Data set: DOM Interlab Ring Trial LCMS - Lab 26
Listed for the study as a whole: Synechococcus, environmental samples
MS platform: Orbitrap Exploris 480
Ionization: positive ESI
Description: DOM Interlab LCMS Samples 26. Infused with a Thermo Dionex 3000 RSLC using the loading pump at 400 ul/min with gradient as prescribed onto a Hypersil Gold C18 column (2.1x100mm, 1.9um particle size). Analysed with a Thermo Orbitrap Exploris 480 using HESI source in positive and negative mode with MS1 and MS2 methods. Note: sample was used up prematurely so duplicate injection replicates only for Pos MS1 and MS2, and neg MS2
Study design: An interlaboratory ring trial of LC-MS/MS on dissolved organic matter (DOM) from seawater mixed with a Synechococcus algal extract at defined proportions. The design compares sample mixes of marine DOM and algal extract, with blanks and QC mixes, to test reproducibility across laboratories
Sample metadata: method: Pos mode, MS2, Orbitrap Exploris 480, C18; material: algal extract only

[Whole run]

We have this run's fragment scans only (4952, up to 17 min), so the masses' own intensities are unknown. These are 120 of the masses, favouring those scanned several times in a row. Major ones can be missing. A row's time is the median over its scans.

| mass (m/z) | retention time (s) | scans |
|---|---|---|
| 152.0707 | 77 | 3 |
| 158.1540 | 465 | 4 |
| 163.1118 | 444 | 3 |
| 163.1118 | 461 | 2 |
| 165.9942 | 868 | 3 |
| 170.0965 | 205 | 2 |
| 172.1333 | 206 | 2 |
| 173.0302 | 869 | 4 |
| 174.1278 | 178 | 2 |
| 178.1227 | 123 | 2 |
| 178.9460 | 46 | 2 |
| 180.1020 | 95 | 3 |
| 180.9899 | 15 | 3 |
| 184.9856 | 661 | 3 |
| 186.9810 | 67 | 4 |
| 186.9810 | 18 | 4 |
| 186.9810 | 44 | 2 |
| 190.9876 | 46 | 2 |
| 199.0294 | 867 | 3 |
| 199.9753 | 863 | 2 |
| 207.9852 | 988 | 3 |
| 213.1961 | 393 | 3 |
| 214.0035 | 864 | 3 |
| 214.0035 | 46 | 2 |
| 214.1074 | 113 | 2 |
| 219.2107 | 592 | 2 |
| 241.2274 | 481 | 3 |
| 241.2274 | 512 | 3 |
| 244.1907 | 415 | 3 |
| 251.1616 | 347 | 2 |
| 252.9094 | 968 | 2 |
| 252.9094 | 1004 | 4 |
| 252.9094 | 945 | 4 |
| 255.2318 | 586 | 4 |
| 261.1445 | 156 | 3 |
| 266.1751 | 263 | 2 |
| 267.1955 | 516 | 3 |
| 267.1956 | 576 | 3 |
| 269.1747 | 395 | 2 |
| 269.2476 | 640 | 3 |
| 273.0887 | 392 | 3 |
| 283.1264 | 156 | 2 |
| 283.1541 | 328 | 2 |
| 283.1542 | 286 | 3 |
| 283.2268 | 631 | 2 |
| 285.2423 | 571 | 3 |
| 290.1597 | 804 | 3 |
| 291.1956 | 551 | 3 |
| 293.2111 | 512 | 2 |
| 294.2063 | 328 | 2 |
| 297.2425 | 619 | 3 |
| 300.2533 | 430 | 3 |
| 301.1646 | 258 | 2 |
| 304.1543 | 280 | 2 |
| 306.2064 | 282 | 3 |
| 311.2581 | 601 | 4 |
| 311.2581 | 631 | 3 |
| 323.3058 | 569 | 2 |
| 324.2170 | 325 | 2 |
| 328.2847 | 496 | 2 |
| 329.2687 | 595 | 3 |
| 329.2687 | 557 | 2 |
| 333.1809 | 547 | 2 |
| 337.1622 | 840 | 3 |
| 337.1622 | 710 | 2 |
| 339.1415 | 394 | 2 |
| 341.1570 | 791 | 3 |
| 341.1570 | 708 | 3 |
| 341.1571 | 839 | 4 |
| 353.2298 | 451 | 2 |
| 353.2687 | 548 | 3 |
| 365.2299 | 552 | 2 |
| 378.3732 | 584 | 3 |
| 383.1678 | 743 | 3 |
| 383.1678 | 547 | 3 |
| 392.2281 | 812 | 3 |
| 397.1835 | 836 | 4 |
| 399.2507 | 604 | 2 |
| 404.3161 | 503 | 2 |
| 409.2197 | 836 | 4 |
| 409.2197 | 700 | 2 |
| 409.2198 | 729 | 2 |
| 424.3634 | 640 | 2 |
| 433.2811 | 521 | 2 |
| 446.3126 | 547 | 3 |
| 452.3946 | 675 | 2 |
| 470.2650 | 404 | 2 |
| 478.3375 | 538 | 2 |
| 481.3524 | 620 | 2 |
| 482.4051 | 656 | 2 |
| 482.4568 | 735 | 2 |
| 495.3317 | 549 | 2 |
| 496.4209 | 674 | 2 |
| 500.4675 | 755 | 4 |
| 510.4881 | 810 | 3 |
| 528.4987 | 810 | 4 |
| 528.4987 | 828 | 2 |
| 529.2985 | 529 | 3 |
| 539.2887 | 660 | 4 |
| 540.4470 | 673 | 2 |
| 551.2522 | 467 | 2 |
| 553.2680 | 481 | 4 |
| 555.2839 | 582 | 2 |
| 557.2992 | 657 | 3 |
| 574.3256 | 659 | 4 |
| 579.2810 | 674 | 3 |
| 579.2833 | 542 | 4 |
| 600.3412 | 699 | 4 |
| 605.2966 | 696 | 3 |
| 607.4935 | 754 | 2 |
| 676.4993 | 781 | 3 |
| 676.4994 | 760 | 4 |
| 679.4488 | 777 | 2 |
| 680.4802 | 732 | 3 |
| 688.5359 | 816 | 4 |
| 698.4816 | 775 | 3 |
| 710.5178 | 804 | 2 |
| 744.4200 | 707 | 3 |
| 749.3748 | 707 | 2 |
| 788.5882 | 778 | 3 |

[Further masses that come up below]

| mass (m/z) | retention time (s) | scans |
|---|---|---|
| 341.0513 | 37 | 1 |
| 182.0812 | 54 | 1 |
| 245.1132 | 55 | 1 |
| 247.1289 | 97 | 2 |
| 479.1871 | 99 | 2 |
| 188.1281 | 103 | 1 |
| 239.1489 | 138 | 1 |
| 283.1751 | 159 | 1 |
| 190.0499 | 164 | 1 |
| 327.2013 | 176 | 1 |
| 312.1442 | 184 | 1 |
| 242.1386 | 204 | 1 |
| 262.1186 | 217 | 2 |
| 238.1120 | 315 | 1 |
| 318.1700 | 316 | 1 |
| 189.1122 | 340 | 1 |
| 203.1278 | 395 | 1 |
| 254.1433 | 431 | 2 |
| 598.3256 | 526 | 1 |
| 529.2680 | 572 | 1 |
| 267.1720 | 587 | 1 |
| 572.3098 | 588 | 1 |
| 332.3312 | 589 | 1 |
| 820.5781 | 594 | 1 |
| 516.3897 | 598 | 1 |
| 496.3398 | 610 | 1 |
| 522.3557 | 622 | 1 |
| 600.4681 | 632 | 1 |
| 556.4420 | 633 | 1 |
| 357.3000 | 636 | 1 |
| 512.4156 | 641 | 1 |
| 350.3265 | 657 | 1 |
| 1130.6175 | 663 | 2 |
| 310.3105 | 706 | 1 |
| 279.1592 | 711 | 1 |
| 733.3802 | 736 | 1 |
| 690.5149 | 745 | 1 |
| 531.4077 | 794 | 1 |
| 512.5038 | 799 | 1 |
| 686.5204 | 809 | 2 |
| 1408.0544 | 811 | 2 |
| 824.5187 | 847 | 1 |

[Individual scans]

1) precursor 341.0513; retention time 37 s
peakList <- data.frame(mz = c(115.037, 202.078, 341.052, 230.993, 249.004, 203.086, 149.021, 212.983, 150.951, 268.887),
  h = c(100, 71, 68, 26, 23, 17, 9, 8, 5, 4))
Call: [M+Na]+ of C9H18O10S; a weak lead is O=S(=O)(O)CC1OC(OCC(O)CO)C(O)C(O)C1O or something close to it.
Assigned peaks:
115.037: C3H8NaO3+
249.004: C6H10NaO7S+ loss of C3H8O3
341.052: C9H18NaO10S+ precursor

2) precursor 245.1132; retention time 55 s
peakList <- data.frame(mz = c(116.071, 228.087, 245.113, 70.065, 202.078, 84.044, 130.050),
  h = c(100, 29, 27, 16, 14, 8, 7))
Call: [M+H]+ of C10H16N2O5; best candidate, uncertain: gamma-Glutamylproline, NC(CCC(=O)N1CCCC1C(=O)O)C(=O)O.
Assigned peaks:
70.065: C4H8N+
84.044: C4H6NO+
116.071: C5H10NO2+
130.050: C5H8NO3+
228.087: C10H14NO5+ loss of NH3
245.113: C10H17N2O5+ precursor
Chance of each structure for C10H16N2O5 [M+H]+:
gamma-Glutamylproline, NC(CCC(=O)N1CCCC1C(=O)O)C(=O)O: 0.62
Glu-Pro, NC(CCC(=O)O)C(=O)N1CCCC1C(=O)O: 0.04
something else: 0.34

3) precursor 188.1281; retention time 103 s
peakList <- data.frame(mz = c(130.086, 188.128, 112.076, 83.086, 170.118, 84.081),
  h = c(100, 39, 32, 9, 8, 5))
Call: [M+H]+ of C9H17NO3; best candidate, uncertain: CC(=O)CC(C)NCCCC(=O)O.
Assigned peaks:
83.086: C6H11+
84.081: C5H10N+
112.076: C6H10NO+ loss of C3H8O2
130.086: C6H12NO2+ loss of C3H6O
170.118: C9H16NO2+ loss of H2O
188.128: C9H18NO3+ precursor
Chance of each structure for C9H17NO3 [M+H]+:
CC(=O)CC(C)NCCCC(=O)O: 0.57
CC(=O)CC(C)NC(C)(C)C(=O)O: 0.13
something else: 0.30

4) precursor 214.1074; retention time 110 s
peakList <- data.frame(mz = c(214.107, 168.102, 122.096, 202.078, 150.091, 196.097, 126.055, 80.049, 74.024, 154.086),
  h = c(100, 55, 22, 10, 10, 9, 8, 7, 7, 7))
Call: C10H15NO4, seen as [M+H]+. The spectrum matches kainic acid, C=C(C)C1CNC(C(=O)O)C1CC(=O)O (MSI level 2).
Assigned peaks:
74.024: C2H4NO2+
80.049: C5H6N+
122.096: C8H12N+ loss of C2H4O4
126.055: C6H8NO2+ loss of C4H8O2
150.091: C9H12NO+ loss of CH2O2 + H2O
154.086: C8H12NO2+ (*C1C(C(=C)C)CNC1C(=O)O)
168.102: C9H14NO2+ loss of CH2O2
196.097: C10H14NO3+ loss of H2O
214.107: C10H16NO4+ precursor

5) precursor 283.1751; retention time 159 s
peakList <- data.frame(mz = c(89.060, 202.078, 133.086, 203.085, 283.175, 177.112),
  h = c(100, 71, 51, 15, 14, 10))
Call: [M+H]+ of C12H26O7; a weak lead is Hexaethylene glycol, OCCOCCOCCOCCOCCOCCO or something close to it.
Assigned peaks:
89.060: C4H9O2+
133.086: C6H13O3+
177.112: C8H17O4+
283.175: C12H27O7+ precursor
Chance of each structure for C12H26O7 [M+H]+:
Hexaethylene glycol, OCCOCCOCCOCCOCCOCCO: 0.43
something else: 0.57

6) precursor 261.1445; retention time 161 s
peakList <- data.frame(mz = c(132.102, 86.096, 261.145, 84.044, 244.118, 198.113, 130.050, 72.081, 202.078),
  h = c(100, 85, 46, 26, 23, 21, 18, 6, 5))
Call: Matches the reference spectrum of gamma-Glutamylleucine. Formula C11H20N2O5, ion [M+H]+, structure CC(C)CC(N=C(O)CCC(N)C(=O)O)C(=O)O. Regioisomers cannot be ruled out by MS2.
Assigned peaks:
84.044: C4H6NO+
86.096: C5H12N+
130.050: C5H8NO3+
132.102: C6H14NO2+
198.113: C10H16NO3+ loss of CH5NO2
244.118: C11H18NO5+ loss of NH3
261.145: C11H21N2O5+ precursor

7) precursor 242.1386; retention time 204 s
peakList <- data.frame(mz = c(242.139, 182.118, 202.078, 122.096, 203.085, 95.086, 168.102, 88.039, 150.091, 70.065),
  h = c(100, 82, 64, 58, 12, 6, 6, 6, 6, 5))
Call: [M+H]+ of C12H19NO4; best candidate, uncertain: C=C(C)C1CNC(C(=O)OC)C1CC(=O)OC.
Assigned peaks:
70.065: C4H8N+
88.039: C3H6NO2+
95.086: C7H11+
122.096: C8H12N+
150.091: C9H12NO+ loss of C3H8O3
168.102: C9H14NO2+ loss of C3H6O2
182.118: C10H16NO2+ loss of C2H4O2
242.139: C12H20NO4+ precursor
Chance of each structure for C12H19NO4 [M+H]+:
C=C(C)C1CNC(C(=O)OC)C1CC(=O)OC: 0.58
something else: 0.42

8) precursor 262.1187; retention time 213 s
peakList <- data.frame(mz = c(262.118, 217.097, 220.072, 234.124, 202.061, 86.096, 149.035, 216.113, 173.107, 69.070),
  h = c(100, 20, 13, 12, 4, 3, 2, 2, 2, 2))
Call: C13H15N3O3, seen as [M+H]+. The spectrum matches Imazapyr, c1(C(=O)O)cccnc1C1=NC(C)(C(C)C)C(=O)N1 (MSI level 2).
Assigned peaks:
69.070: C5H9+
86.096: C5H12N+
149.035: C7H5N2O2+
173.107: C11H13N2+ loss of C2H3NO3
202.061: C10H8N3O2+ loss of C3H8O
216.113: C12H14N3O+ loss of CH2O2
217.097: C12H13N2O2+ loss of CH3NO
220.072: C10H10N3O3+ loss of C3H6
234.124: C12H16N3O2+ loss of CO
262.118: C13H16N3O3+ precursor

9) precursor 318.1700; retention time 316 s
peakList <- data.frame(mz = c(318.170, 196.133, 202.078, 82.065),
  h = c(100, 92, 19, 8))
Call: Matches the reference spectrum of cocaethylene. Formula C18H23NO4, ion [M+H]+, structure CCOC(=O)C1C(OC(=O)c2ccccc2)CC2CCC1N2C.
Assigned peaks:
82.065: C5H8N+
196.133: C11H18NO2+ (*C1CC2CCC(C1C(=O)OCC)N2C)
318.170: C18H24NO4+ precursor

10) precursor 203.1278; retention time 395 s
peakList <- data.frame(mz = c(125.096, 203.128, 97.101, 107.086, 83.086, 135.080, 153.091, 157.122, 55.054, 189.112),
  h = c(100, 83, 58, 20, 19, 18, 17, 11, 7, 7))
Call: [M+H]+ of C10H18O4; a weak lead is COC(=O)CCCCCCCC(=O)O or something close to it.
Assigned peaks:
55.054: C4H7+
83.086: C6H11+
97.101: C7H13+
107.086: C8H11+
125.096: C8H13O+ loss of C2H6O3
135.080: C9H11O+
153.091: C9H13O2+
157.122: C9H17O2+ loss of CH2O2
189.112: C9H17O4+ loss of CH2
203.128: C10H19O4+ precursor
Chance of each structure for C10H18O4 [M+H]+:
COC(=O)CCCCCCCC(=O)O: 0.39
Sebacic acid, O=C(O)CCCCCCCCC(=O)O: 0.09
something else: 0.52

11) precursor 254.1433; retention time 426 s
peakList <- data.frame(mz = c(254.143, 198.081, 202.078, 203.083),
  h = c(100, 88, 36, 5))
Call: Likely Irgarol, CSc1nc(NC2CC2)nc(NC(C)(C)C)n1 (C11H19N5S, [M+H]+).
Assigned peaks:
198.081: C7H12N5S+ (*Nc1nc(NC2CC2)nc(SC)n1)
254.143: C11H20N5S+ precursor
Chance of each structure for C11H19N5S [M+H]+:
Irgarol, CSc1nc(NC2CC2)nc(NC(C)(C)C)n1: 0.84
something else: 0.16

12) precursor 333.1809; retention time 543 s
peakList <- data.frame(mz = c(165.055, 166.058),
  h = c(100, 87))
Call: [M+H]+ of C18H24N2O4: Isoxaben, CCC(C)(CC)c1cc(NC(=O)c2c(OC)cccc2OC)on1.
Assigned peaks:
165.055: C9H9O3+ (*C(=O)c1c(OC)cccc1OC)
Chance of each structure for C18H24N2O4 [M+H]+:
Isoxaben, CCC(C)(CC)c1cc(NC(=O)c2c(OC)cccc2OC)on1: 0.94
something else: 0.06

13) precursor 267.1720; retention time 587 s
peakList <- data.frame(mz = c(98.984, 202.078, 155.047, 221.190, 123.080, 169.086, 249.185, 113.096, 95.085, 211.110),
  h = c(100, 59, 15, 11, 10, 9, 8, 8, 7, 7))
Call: [M+H]+ of C12H27O4P; best candidate, uncertain: Tributyl phosphate, CCCCOP(=O)(OCCCC)OCCCC.
Assigned peaks:
95.085: C7H11+
98.984: H4O4P+
113.096: C7H13O+
123.080: C8H11O+
155.047: C4H12O4P+
211.110: C8H20O4P+ loss of C4H8
Chance of each structure for C12H27O4P [M+H]+:
Tributyl phosphate, CCCCOP(=O)(OCCCC)OCCCC: 0.57
Triisobutyl phosphate, CC(C)COP(=O)(OCC(C)C)OCC(C)C: 0.04
something else: 0.39

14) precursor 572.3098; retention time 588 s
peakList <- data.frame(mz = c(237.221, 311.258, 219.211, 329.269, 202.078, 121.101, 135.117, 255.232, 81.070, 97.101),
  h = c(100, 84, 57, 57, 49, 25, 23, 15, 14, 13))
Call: Probably SQMG 16:1, C25H46O11S, as [M+NH4]+.
Assigned peaks:
81.070: C6H9+
97.101: C7H13+
121.101: C9H13+
135.117: C10H15+
219.211: C16H27+
237.221: C16H29O+
255.232: C16H31O2+
311.258: C19H35O3+
329.269: C19H37O4+

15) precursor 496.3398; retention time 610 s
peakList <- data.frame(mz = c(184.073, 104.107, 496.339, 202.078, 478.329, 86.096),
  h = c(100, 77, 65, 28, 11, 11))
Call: Fragments are those of a lysophosphatidylcholine. Mass fits LPC 16:0, C24H50NO7P, as [M+H]+. Branching and the place of the chain on the backbone are not determined.
Assigned peaks:
86.096: C5H12N+
104.107: C5H14NO+
184.073: C5H15NO4P+
478.329: C24H49NO6P+ loss of H2O
496.339: C24H51NO7P+ precursor

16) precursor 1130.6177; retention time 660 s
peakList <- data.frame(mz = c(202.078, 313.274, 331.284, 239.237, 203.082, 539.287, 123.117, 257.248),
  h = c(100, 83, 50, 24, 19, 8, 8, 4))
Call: Tentatively the lipid SQMG 16:0 (C25H48O11S, [2M+NH4]+). Another ion of the same compound would help confirm this.
Assigned peaks:
123.117: C9H15+
239.237: C16H31O+
257.248: C16H33O2+
313.274: C19H37O3+
331.284: C19H39O4+

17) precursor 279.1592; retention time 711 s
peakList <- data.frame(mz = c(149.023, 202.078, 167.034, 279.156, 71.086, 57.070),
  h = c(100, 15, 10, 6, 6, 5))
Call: [M+H]+ of C16H22O4; best candidate, uncertain: MEHP, CCCCC(CC)COC(=O)c1ccccc1C(=O)O.
Assigned peaks:
57.070: C4H9+
71.086: C5H11+
149.023: C8H5O3+
167.034: C8H7O4+
279.156: C16H23O4+ precursor
Chance of each structure for C16H22O4 [M+H]+:
MEHP, CCCCC(CC)COC(=O)c1ccccc1C(=O)O: 0.65
Octyl hydrogen phthalate, CCCCCCCCOC(=O)c1ccccc1C(=O)O: 0.04
something else: 0.31

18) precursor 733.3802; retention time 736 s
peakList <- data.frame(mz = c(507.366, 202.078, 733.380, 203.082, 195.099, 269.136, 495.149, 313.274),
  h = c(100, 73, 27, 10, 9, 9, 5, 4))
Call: Tentatively the lipid SQDG 25:1;O (C34H62O13S, [M+Na]+). Another ion of the same compound would help confirm this.
Assigned peaks:
195.099: C9H16NaO3+
313.274: C19H37O3+
507.366: C28H52NaO6+
733.380: C34H62NaO13S+ precursor

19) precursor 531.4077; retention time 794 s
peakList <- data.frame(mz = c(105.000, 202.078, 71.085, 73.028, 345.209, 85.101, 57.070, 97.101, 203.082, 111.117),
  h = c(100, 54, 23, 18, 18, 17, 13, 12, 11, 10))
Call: [M+H]+ of C30H58O5S; probably CCCCCCCCCCCCOC(=O)CCSCCC(=O)OCCCCCCC(O)CCCCC or a near isomer.
Assigned peaks:
57.070: C4H9+
71.085: C5H11+
73.028: C3H5O2+
85.101: C6H13+
97.101: C7H13+
105.000: C3H5O2S+
111.117: C8H15+
345.209: C18H33O4S+

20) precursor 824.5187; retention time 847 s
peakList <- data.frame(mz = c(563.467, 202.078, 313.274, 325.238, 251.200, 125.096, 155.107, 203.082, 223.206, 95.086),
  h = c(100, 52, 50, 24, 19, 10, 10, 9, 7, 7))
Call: Tentatively the lipid SQDG 32:2;O (C41H74O13S, [M+NH4]+).
Assigned peaks:
95.086: C7H11+
125.096: C8H13O+
155.107: C9H15O2+
223.206: C15H27O+
251.200: C16H27O2+
313.274: C19H37O3+
325.238: C19H33O4+
563.467: C35H63O5+

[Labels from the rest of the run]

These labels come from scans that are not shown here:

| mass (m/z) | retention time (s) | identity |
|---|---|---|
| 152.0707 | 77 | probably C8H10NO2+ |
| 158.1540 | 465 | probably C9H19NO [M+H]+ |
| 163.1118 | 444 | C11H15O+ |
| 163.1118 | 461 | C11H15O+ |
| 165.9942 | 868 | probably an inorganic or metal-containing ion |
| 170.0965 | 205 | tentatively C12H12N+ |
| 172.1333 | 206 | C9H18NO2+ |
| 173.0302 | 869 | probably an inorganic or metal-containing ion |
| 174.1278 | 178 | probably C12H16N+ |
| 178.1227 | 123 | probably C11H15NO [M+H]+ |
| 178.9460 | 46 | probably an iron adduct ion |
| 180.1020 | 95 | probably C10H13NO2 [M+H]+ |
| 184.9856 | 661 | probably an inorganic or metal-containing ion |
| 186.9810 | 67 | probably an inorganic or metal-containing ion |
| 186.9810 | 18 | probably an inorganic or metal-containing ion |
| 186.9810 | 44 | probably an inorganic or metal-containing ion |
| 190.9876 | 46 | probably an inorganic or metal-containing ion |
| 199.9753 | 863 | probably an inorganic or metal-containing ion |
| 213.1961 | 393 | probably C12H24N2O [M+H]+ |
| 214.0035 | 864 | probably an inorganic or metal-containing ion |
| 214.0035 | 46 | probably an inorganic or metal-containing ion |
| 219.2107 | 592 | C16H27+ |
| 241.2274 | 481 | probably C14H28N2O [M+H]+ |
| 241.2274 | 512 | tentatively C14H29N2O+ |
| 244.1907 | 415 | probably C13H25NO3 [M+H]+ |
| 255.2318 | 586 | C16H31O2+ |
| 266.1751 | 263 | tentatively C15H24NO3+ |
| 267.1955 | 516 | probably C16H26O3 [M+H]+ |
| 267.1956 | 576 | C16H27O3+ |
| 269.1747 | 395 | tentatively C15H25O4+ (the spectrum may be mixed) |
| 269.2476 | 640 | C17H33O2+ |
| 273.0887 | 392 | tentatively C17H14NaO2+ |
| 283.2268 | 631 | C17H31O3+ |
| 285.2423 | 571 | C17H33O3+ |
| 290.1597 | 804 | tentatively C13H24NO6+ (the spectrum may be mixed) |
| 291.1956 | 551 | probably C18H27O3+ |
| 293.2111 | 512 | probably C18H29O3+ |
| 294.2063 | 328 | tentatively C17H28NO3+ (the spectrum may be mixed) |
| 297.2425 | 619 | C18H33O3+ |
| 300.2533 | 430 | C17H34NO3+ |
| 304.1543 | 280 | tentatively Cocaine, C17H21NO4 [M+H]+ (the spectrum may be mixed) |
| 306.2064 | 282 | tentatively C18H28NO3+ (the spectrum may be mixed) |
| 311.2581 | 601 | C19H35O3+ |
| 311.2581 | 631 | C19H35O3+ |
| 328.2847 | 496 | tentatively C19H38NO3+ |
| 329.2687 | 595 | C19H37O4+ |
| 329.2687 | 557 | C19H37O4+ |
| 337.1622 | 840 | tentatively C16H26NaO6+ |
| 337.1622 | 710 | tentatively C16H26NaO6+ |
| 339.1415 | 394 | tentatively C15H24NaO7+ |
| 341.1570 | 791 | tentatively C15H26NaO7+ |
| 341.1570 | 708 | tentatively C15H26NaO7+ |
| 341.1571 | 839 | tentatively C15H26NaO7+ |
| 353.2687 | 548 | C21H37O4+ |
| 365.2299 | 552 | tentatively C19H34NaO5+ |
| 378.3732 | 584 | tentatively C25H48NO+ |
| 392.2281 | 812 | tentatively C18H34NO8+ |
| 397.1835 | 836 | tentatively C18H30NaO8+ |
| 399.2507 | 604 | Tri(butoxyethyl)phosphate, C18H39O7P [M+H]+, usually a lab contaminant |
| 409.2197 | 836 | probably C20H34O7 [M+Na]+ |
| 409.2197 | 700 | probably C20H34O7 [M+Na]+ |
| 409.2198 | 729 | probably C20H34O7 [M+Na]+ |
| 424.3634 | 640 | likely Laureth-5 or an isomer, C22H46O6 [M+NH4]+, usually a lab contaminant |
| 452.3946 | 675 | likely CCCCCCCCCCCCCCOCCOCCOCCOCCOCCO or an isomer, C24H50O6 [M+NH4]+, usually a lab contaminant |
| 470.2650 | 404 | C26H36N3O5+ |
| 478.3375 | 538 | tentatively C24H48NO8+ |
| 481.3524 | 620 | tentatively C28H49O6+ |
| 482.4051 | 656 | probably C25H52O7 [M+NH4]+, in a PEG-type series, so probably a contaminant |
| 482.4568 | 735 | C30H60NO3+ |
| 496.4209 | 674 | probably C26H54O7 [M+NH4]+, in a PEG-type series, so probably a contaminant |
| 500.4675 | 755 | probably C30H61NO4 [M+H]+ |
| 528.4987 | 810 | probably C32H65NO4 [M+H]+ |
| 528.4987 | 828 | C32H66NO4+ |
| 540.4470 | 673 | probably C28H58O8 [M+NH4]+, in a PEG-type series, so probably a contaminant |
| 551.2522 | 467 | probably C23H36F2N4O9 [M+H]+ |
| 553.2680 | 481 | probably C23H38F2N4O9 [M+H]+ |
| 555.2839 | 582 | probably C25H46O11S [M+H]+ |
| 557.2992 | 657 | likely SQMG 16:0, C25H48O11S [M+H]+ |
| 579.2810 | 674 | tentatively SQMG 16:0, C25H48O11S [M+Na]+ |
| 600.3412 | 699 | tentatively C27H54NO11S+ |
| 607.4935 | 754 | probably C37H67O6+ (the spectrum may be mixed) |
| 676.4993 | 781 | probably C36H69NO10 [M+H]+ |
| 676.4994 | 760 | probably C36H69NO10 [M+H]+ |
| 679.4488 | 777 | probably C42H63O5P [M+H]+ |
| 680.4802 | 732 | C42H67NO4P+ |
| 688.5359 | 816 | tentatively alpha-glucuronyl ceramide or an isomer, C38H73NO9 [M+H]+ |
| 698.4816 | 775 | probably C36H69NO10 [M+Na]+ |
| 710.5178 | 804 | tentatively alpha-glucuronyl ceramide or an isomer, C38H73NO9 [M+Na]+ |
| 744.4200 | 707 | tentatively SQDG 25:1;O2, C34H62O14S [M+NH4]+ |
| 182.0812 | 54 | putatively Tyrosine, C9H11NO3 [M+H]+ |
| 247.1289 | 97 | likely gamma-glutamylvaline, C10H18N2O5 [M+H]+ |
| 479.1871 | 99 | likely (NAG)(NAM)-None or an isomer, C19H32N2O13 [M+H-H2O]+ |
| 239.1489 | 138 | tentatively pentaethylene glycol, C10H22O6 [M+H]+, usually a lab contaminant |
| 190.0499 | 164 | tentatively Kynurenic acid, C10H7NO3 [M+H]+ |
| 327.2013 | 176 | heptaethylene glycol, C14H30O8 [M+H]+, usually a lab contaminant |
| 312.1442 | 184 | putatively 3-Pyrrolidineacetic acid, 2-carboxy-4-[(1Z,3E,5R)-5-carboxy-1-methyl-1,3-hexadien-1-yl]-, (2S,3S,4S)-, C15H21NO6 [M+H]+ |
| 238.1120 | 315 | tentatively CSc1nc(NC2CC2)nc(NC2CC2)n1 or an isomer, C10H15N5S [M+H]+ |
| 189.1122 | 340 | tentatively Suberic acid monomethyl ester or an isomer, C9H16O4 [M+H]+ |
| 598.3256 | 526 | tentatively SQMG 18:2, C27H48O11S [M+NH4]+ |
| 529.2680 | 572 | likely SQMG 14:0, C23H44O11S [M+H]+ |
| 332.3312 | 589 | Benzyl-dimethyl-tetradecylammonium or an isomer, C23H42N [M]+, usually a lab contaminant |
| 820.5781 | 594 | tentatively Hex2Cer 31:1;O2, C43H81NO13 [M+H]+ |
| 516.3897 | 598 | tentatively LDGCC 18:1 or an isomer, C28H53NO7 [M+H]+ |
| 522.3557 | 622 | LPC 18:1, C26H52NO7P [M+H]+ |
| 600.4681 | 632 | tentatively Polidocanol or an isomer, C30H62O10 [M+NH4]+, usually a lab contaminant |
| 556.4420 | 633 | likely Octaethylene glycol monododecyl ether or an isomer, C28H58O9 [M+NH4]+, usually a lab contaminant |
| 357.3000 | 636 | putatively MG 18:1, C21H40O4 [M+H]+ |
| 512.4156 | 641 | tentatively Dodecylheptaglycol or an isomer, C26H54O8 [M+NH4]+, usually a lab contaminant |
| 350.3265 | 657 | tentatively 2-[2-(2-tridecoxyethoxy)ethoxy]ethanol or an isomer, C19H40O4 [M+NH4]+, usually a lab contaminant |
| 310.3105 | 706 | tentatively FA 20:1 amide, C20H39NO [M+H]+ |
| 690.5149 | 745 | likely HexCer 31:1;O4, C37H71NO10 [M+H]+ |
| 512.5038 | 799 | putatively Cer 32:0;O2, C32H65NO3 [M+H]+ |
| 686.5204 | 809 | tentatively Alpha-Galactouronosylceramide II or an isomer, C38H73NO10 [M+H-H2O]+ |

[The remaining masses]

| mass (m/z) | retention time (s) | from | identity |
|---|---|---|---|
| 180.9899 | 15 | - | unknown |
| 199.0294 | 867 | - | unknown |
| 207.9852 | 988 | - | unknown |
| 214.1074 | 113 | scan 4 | putatively kainic acid, C10H15NO4 [M+H]+ |
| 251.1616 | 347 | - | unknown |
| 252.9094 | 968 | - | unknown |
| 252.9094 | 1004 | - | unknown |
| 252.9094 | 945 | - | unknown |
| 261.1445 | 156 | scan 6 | putatively gamma-Glutamylleucine or an isomer, C11H20N2O5 [M+H]+ |
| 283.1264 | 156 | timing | probably [M+Na]+ of the molecule that gives 261.1445 (putatively gamma-Glutamylleucine or an isomer) |
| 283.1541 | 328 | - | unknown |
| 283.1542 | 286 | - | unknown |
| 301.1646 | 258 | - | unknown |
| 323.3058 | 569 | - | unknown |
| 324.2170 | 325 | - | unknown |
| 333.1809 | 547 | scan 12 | Isoxaben, C18H24N2O4 [M+H]+ |
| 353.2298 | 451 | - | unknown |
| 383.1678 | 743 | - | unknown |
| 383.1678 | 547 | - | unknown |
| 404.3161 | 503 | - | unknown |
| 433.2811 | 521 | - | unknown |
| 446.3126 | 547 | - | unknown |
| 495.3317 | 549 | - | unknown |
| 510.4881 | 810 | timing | probably [M+H-H2O]+ of the molecule that gives 528.4987 (C32H65NO4) |
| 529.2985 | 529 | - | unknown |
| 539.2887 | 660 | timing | probably [M+H-H2O]+ of the molecule that gives 557.2992 (likely SQMG 16:0) |
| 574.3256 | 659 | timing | probably [M+NH4]+ of the molecule that gives 557.2992 (likely SQMG 16:0) |
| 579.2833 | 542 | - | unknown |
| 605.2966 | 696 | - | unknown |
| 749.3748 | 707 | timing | probably [M+Na]+ of the molecule that gives 744.4200 (tentatively SQDG 25:1;O2) |
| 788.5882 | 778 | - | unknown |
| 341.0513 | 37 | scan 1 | tentatively O=S(=O)(O)CC1OC(OCC(O)CO)C(O)C(O)C1O or an isomer, C9H18O10S [M+Na]+ |
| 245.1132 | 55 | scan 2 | tentatively gamma-Glutamylproline, C10H16N2O5 [M+H]+ |
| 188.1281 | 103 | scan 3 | tentatively CC(=O)CC(C)NCCCC(=O)O, C9H17NO3 [M+H]+ |
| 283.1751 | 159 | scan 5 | tentatively Hexaethylene glycol or an isomer, C12H26O7 [M+H]+, usually a lab contaminant |
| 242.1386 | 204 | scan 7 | tentatively C=C(C)C1CNC(C(=O)OC)C1CC(=O)OC, C12H19NO4 [M+H]+ |
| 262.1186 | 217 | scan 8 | putatively Imazapyr, C13H15N3O3 [M+H]+ |
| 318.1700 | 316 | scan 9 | putatively cocaethylene, C18H23NO4 [M+H]+ |
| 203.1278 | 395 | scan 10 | tentatively COC(=O)CCCCCCCC(=O)O or an isomer, C10H18O4 [M+H]+ |
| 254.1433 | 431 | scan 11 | likely Irgarol, C11H19N5S [M+H]+ |
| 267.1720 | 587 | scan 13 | tentatively Tributyl phosphate, C12H27O4P [M+H]+, usually a lab contaminant |
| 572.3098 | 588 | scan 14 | likely SQMG 16:1, C25H46O11S [M+NH4]+ |
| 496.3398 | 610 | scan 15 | LPC 16:0, C24H50NO7P [M+H]+ |
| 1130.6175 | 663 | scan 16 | tentatively SQMG 16:0, C25H48O11S [2M+NH4]+ |
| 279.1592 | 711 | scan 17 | tentatively MEHP, C16H22O4 [M+H]+, usually a lab contaminant |
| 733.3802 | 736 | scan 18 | tentatively SQDG 25:1;O, C34H62O13S [M+Na]+ |
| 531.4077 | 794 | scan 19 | likely CCCCCCCCCCCCOC(=O)CCSCCC(=O)OCCCCCCC(O)CCCCC or an isomer, C30H58O5S [M+H]+, usually a lab contaminant |
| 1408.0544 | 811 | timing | probably [2M+H]+ of the molecule that gives 686.5204 (tentatively Alpha-Galactouronosylceramide II or an isomer) |
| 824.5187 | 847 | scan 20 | tentatively SQDG 32:2;O, C41H74O13S [M+NH4]+ |

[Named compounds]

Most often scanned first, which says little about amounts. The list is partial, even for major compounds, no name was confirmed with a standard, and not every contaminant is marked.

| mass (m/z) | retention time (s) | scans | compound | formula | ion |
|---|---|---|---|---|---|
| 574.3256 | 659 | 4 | likely SQMG 16:0 | C25H48O11S | probably [M+NH4]+ |
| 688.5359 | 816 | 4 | tentatively alpha-glucuronyl ceramide or an isomer | C38H73NO9 | [M+H]+ |
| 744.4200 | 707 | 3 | tentatively SQDG 25:1;O2 | C34H62O14S | [M+NH4]+ |
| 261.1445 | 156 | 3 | putatively gamma-Glutamylleucine or an isomer | C11H20N2O5 | [M+H]+ |
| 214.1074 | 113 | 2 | putatively kainic acid | C10H15NO4 | [M+H]+ |
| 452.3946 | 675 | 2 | likely CCCCCCCCCCCCCCOCCOCCOCCOCCOCCO or an isomer, usually a lab contaminant | C24H50O6 | [M+NH4]+ |
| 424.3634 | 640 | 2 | likely Laureth-5 or an isomer, usually a lab contaminant | C22H46O6 | [M+NH4]+ |
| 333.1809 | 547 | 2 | Isoxaben | C18H24N2O4 | [M+H]+ |
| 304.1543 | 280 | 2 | tentatively Cocaine (the spectrum may be mixed) | C17H21NO4 | [M+H]+ |
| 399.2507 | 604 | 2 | Tri(butoxyethyl)phosphate, usually a lab contaminant | C18H39O7P | [M+H]+ |
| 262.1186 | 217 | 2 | putatively Imazapyr | C13H15N3O3 | [M+H]+ |
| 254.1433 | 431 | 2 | likely Irgarol | C11H19N5S | [M+H]+ |
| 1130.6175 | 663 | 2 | tentatively SQMG 16:0 | C25H48O11S | [2M+NH4]+ |
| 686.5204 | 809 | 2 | tentatively Alpha-Galactouronosylceramide II or an isomer | C38H73NO10 | [M+H-H2O]+ |
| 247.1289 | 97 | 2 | likely gamma-glutamylvaline | C10H18N2O5 | [M+H]+ |
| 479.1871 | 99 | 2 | likely (NAG)(NAM)-None or an isomer | C19H32N2O13 | [M+H-H2O]+ |
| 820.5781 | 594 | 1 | tentatively Hex2Cer 31:1;O2 | C43H81NO13 | [M+H]+ |
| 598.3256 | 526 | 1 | tentatively SQMG 18:2 | C27H48O11S | [M+NH4]+ |
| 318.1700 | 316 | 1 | putatively cocaethylene | C18H23NO4 | [M+H]+ |
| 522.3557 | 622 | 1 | LPC 18:1 | C26H52NO7P | [M+H]+ |
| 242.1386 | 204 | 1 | tentatively C=C(C)C1CNC(C(=O)OC)C1CC(=O)OC | C12H19NO4 | [M+H]+ |
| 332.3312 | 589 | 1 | Benzyl-dimethyl-tetradecylammonium or an isomer, usually a lab contaminant | C23H42N | [M]+ |
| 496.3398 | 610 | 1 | LPC 16:0 | C24H50NO7P | [M+H]+ |
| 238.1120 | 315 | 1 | tentatively CSc1nc(NC2CC2)nc(NC2CC2)n1 or an isomer | C10H15N5S | [M+H]+ |
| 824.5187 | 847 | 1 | tentatively SQDG 32:2;O | C41H74O13S | [M+NH4]+ |
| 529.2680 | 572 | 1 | likely SQMG 14:0 | C23H44O11S | [M+H]+ |
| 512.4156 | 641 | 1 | tentatively Dodecylheptaglycol or an isomer, usually a lab contaminant | C26H54O8 | [M+NH4]+ |
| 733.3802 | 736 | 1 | tentatively SQDG 25:1;O | C34H62O13S | [M+Na]+ |
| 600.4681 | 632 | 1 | tentatively Polidocanol or an isomer, usually a lab contaminant | C30H62O10 | [M+NH4]+ |
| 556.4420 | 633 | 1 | likely Octaethylene glycol monododecyl ether or an isomer, usually a lab contaminant | C28H58O9 | [M+NH4]+ |
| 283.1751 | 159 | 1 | tentatively Hexaethylene glycol or an isomer, usually a lab contaminant | C12H26O7 | [M+H]+ |
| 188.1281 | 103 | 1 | tentatively CC(=O)CC(C)NCCCC(=O)O | C9H17NO3 | [M+H]+ |
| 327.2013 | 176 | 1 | heptaethylene glycol, usually a lab contaminant | C14H30O8 | [M+H]+ |
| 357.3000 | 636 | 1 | putatively MG 18:1 | C21H40O4 | [M+H]+ |
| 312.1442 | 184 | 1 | putatively 3-Pyrrolidineacetic acid, 2-carboxy-4-[(1Z,3E,5R)-5-carboxy-1-methyl-1,3-hexadien-1-yl]-, (2S,3S,4S)- | C15H21NO6 | [M+H]+ |
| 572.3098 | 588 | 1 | likely SQMG 16:1 | C25H46O11S | [M+NH4]+ |
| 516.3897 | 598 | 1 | tentatively LDGCC 18:1 or an isomer | C28H53NO7 | [M+H]+ |
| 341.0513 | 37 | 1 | tentatively O=S(=O)(O)CC1OC(OCC(O)CO)C(O)C(O)C1O or an isomer | C9H18O10S | [M+Na]+ |
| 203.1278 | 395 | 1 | tentatively COC(=O)CCCCCCCC(=O)O or an isomer | C10H18O4 | [M+H]+ |
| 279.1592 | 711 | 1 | tentatively MEHP, usually a lab contaminant | C16H22O4 | [M+H]+ |
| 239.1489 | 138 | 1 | tentatively pentaethylene glycol, usually a lab contaminant | C10H22O6 | [M+H]+ |
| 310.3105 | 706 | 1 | tentatively FA 20:1 amide | C20H39NO | [M+H]+ |
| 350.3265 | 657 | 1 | tentatively 2-[2-(2-tridecoxyethoxy)ethoxy]ethanol or an isomer, usually a lab contaminant | C19H40O4 | [M+NH4]+ |
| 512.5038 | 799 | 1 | putatively Cer 32:0;O2 | C32H65NO3 | [M+H]+ |
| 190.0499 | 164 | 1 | tentatively Kynurenic acid | C10H7NO3 | [M+H]+ |
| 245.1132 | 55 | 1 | tentatively gamma-Glutamylproline | C10H16N2O5 | [M+H]+ |
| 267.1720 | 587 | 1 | tentatively Tributyl phosphate, usually a lab contaminant | C12H27O4P | [M+H]+ |
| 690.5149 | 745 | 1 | likely HexCer 31:1;O4 | C37H71NO10 | [M+H]+ |
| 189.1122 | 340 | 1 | tentatively Suberic acid monomethyl ester or an isomer | C9H16O4 | [M+H]+ |
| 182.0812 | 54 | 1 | putatively Tyrosine | C9H11NO3 | [M+H]+ |
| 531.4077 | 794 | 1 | likely CCCCCCCCCCCCOC(=O)CCSCCC(=O)OCCCCCCC(O)CCCCC or an isomer, usually a lab contaminant | C30H58O5S | [M+H]+ |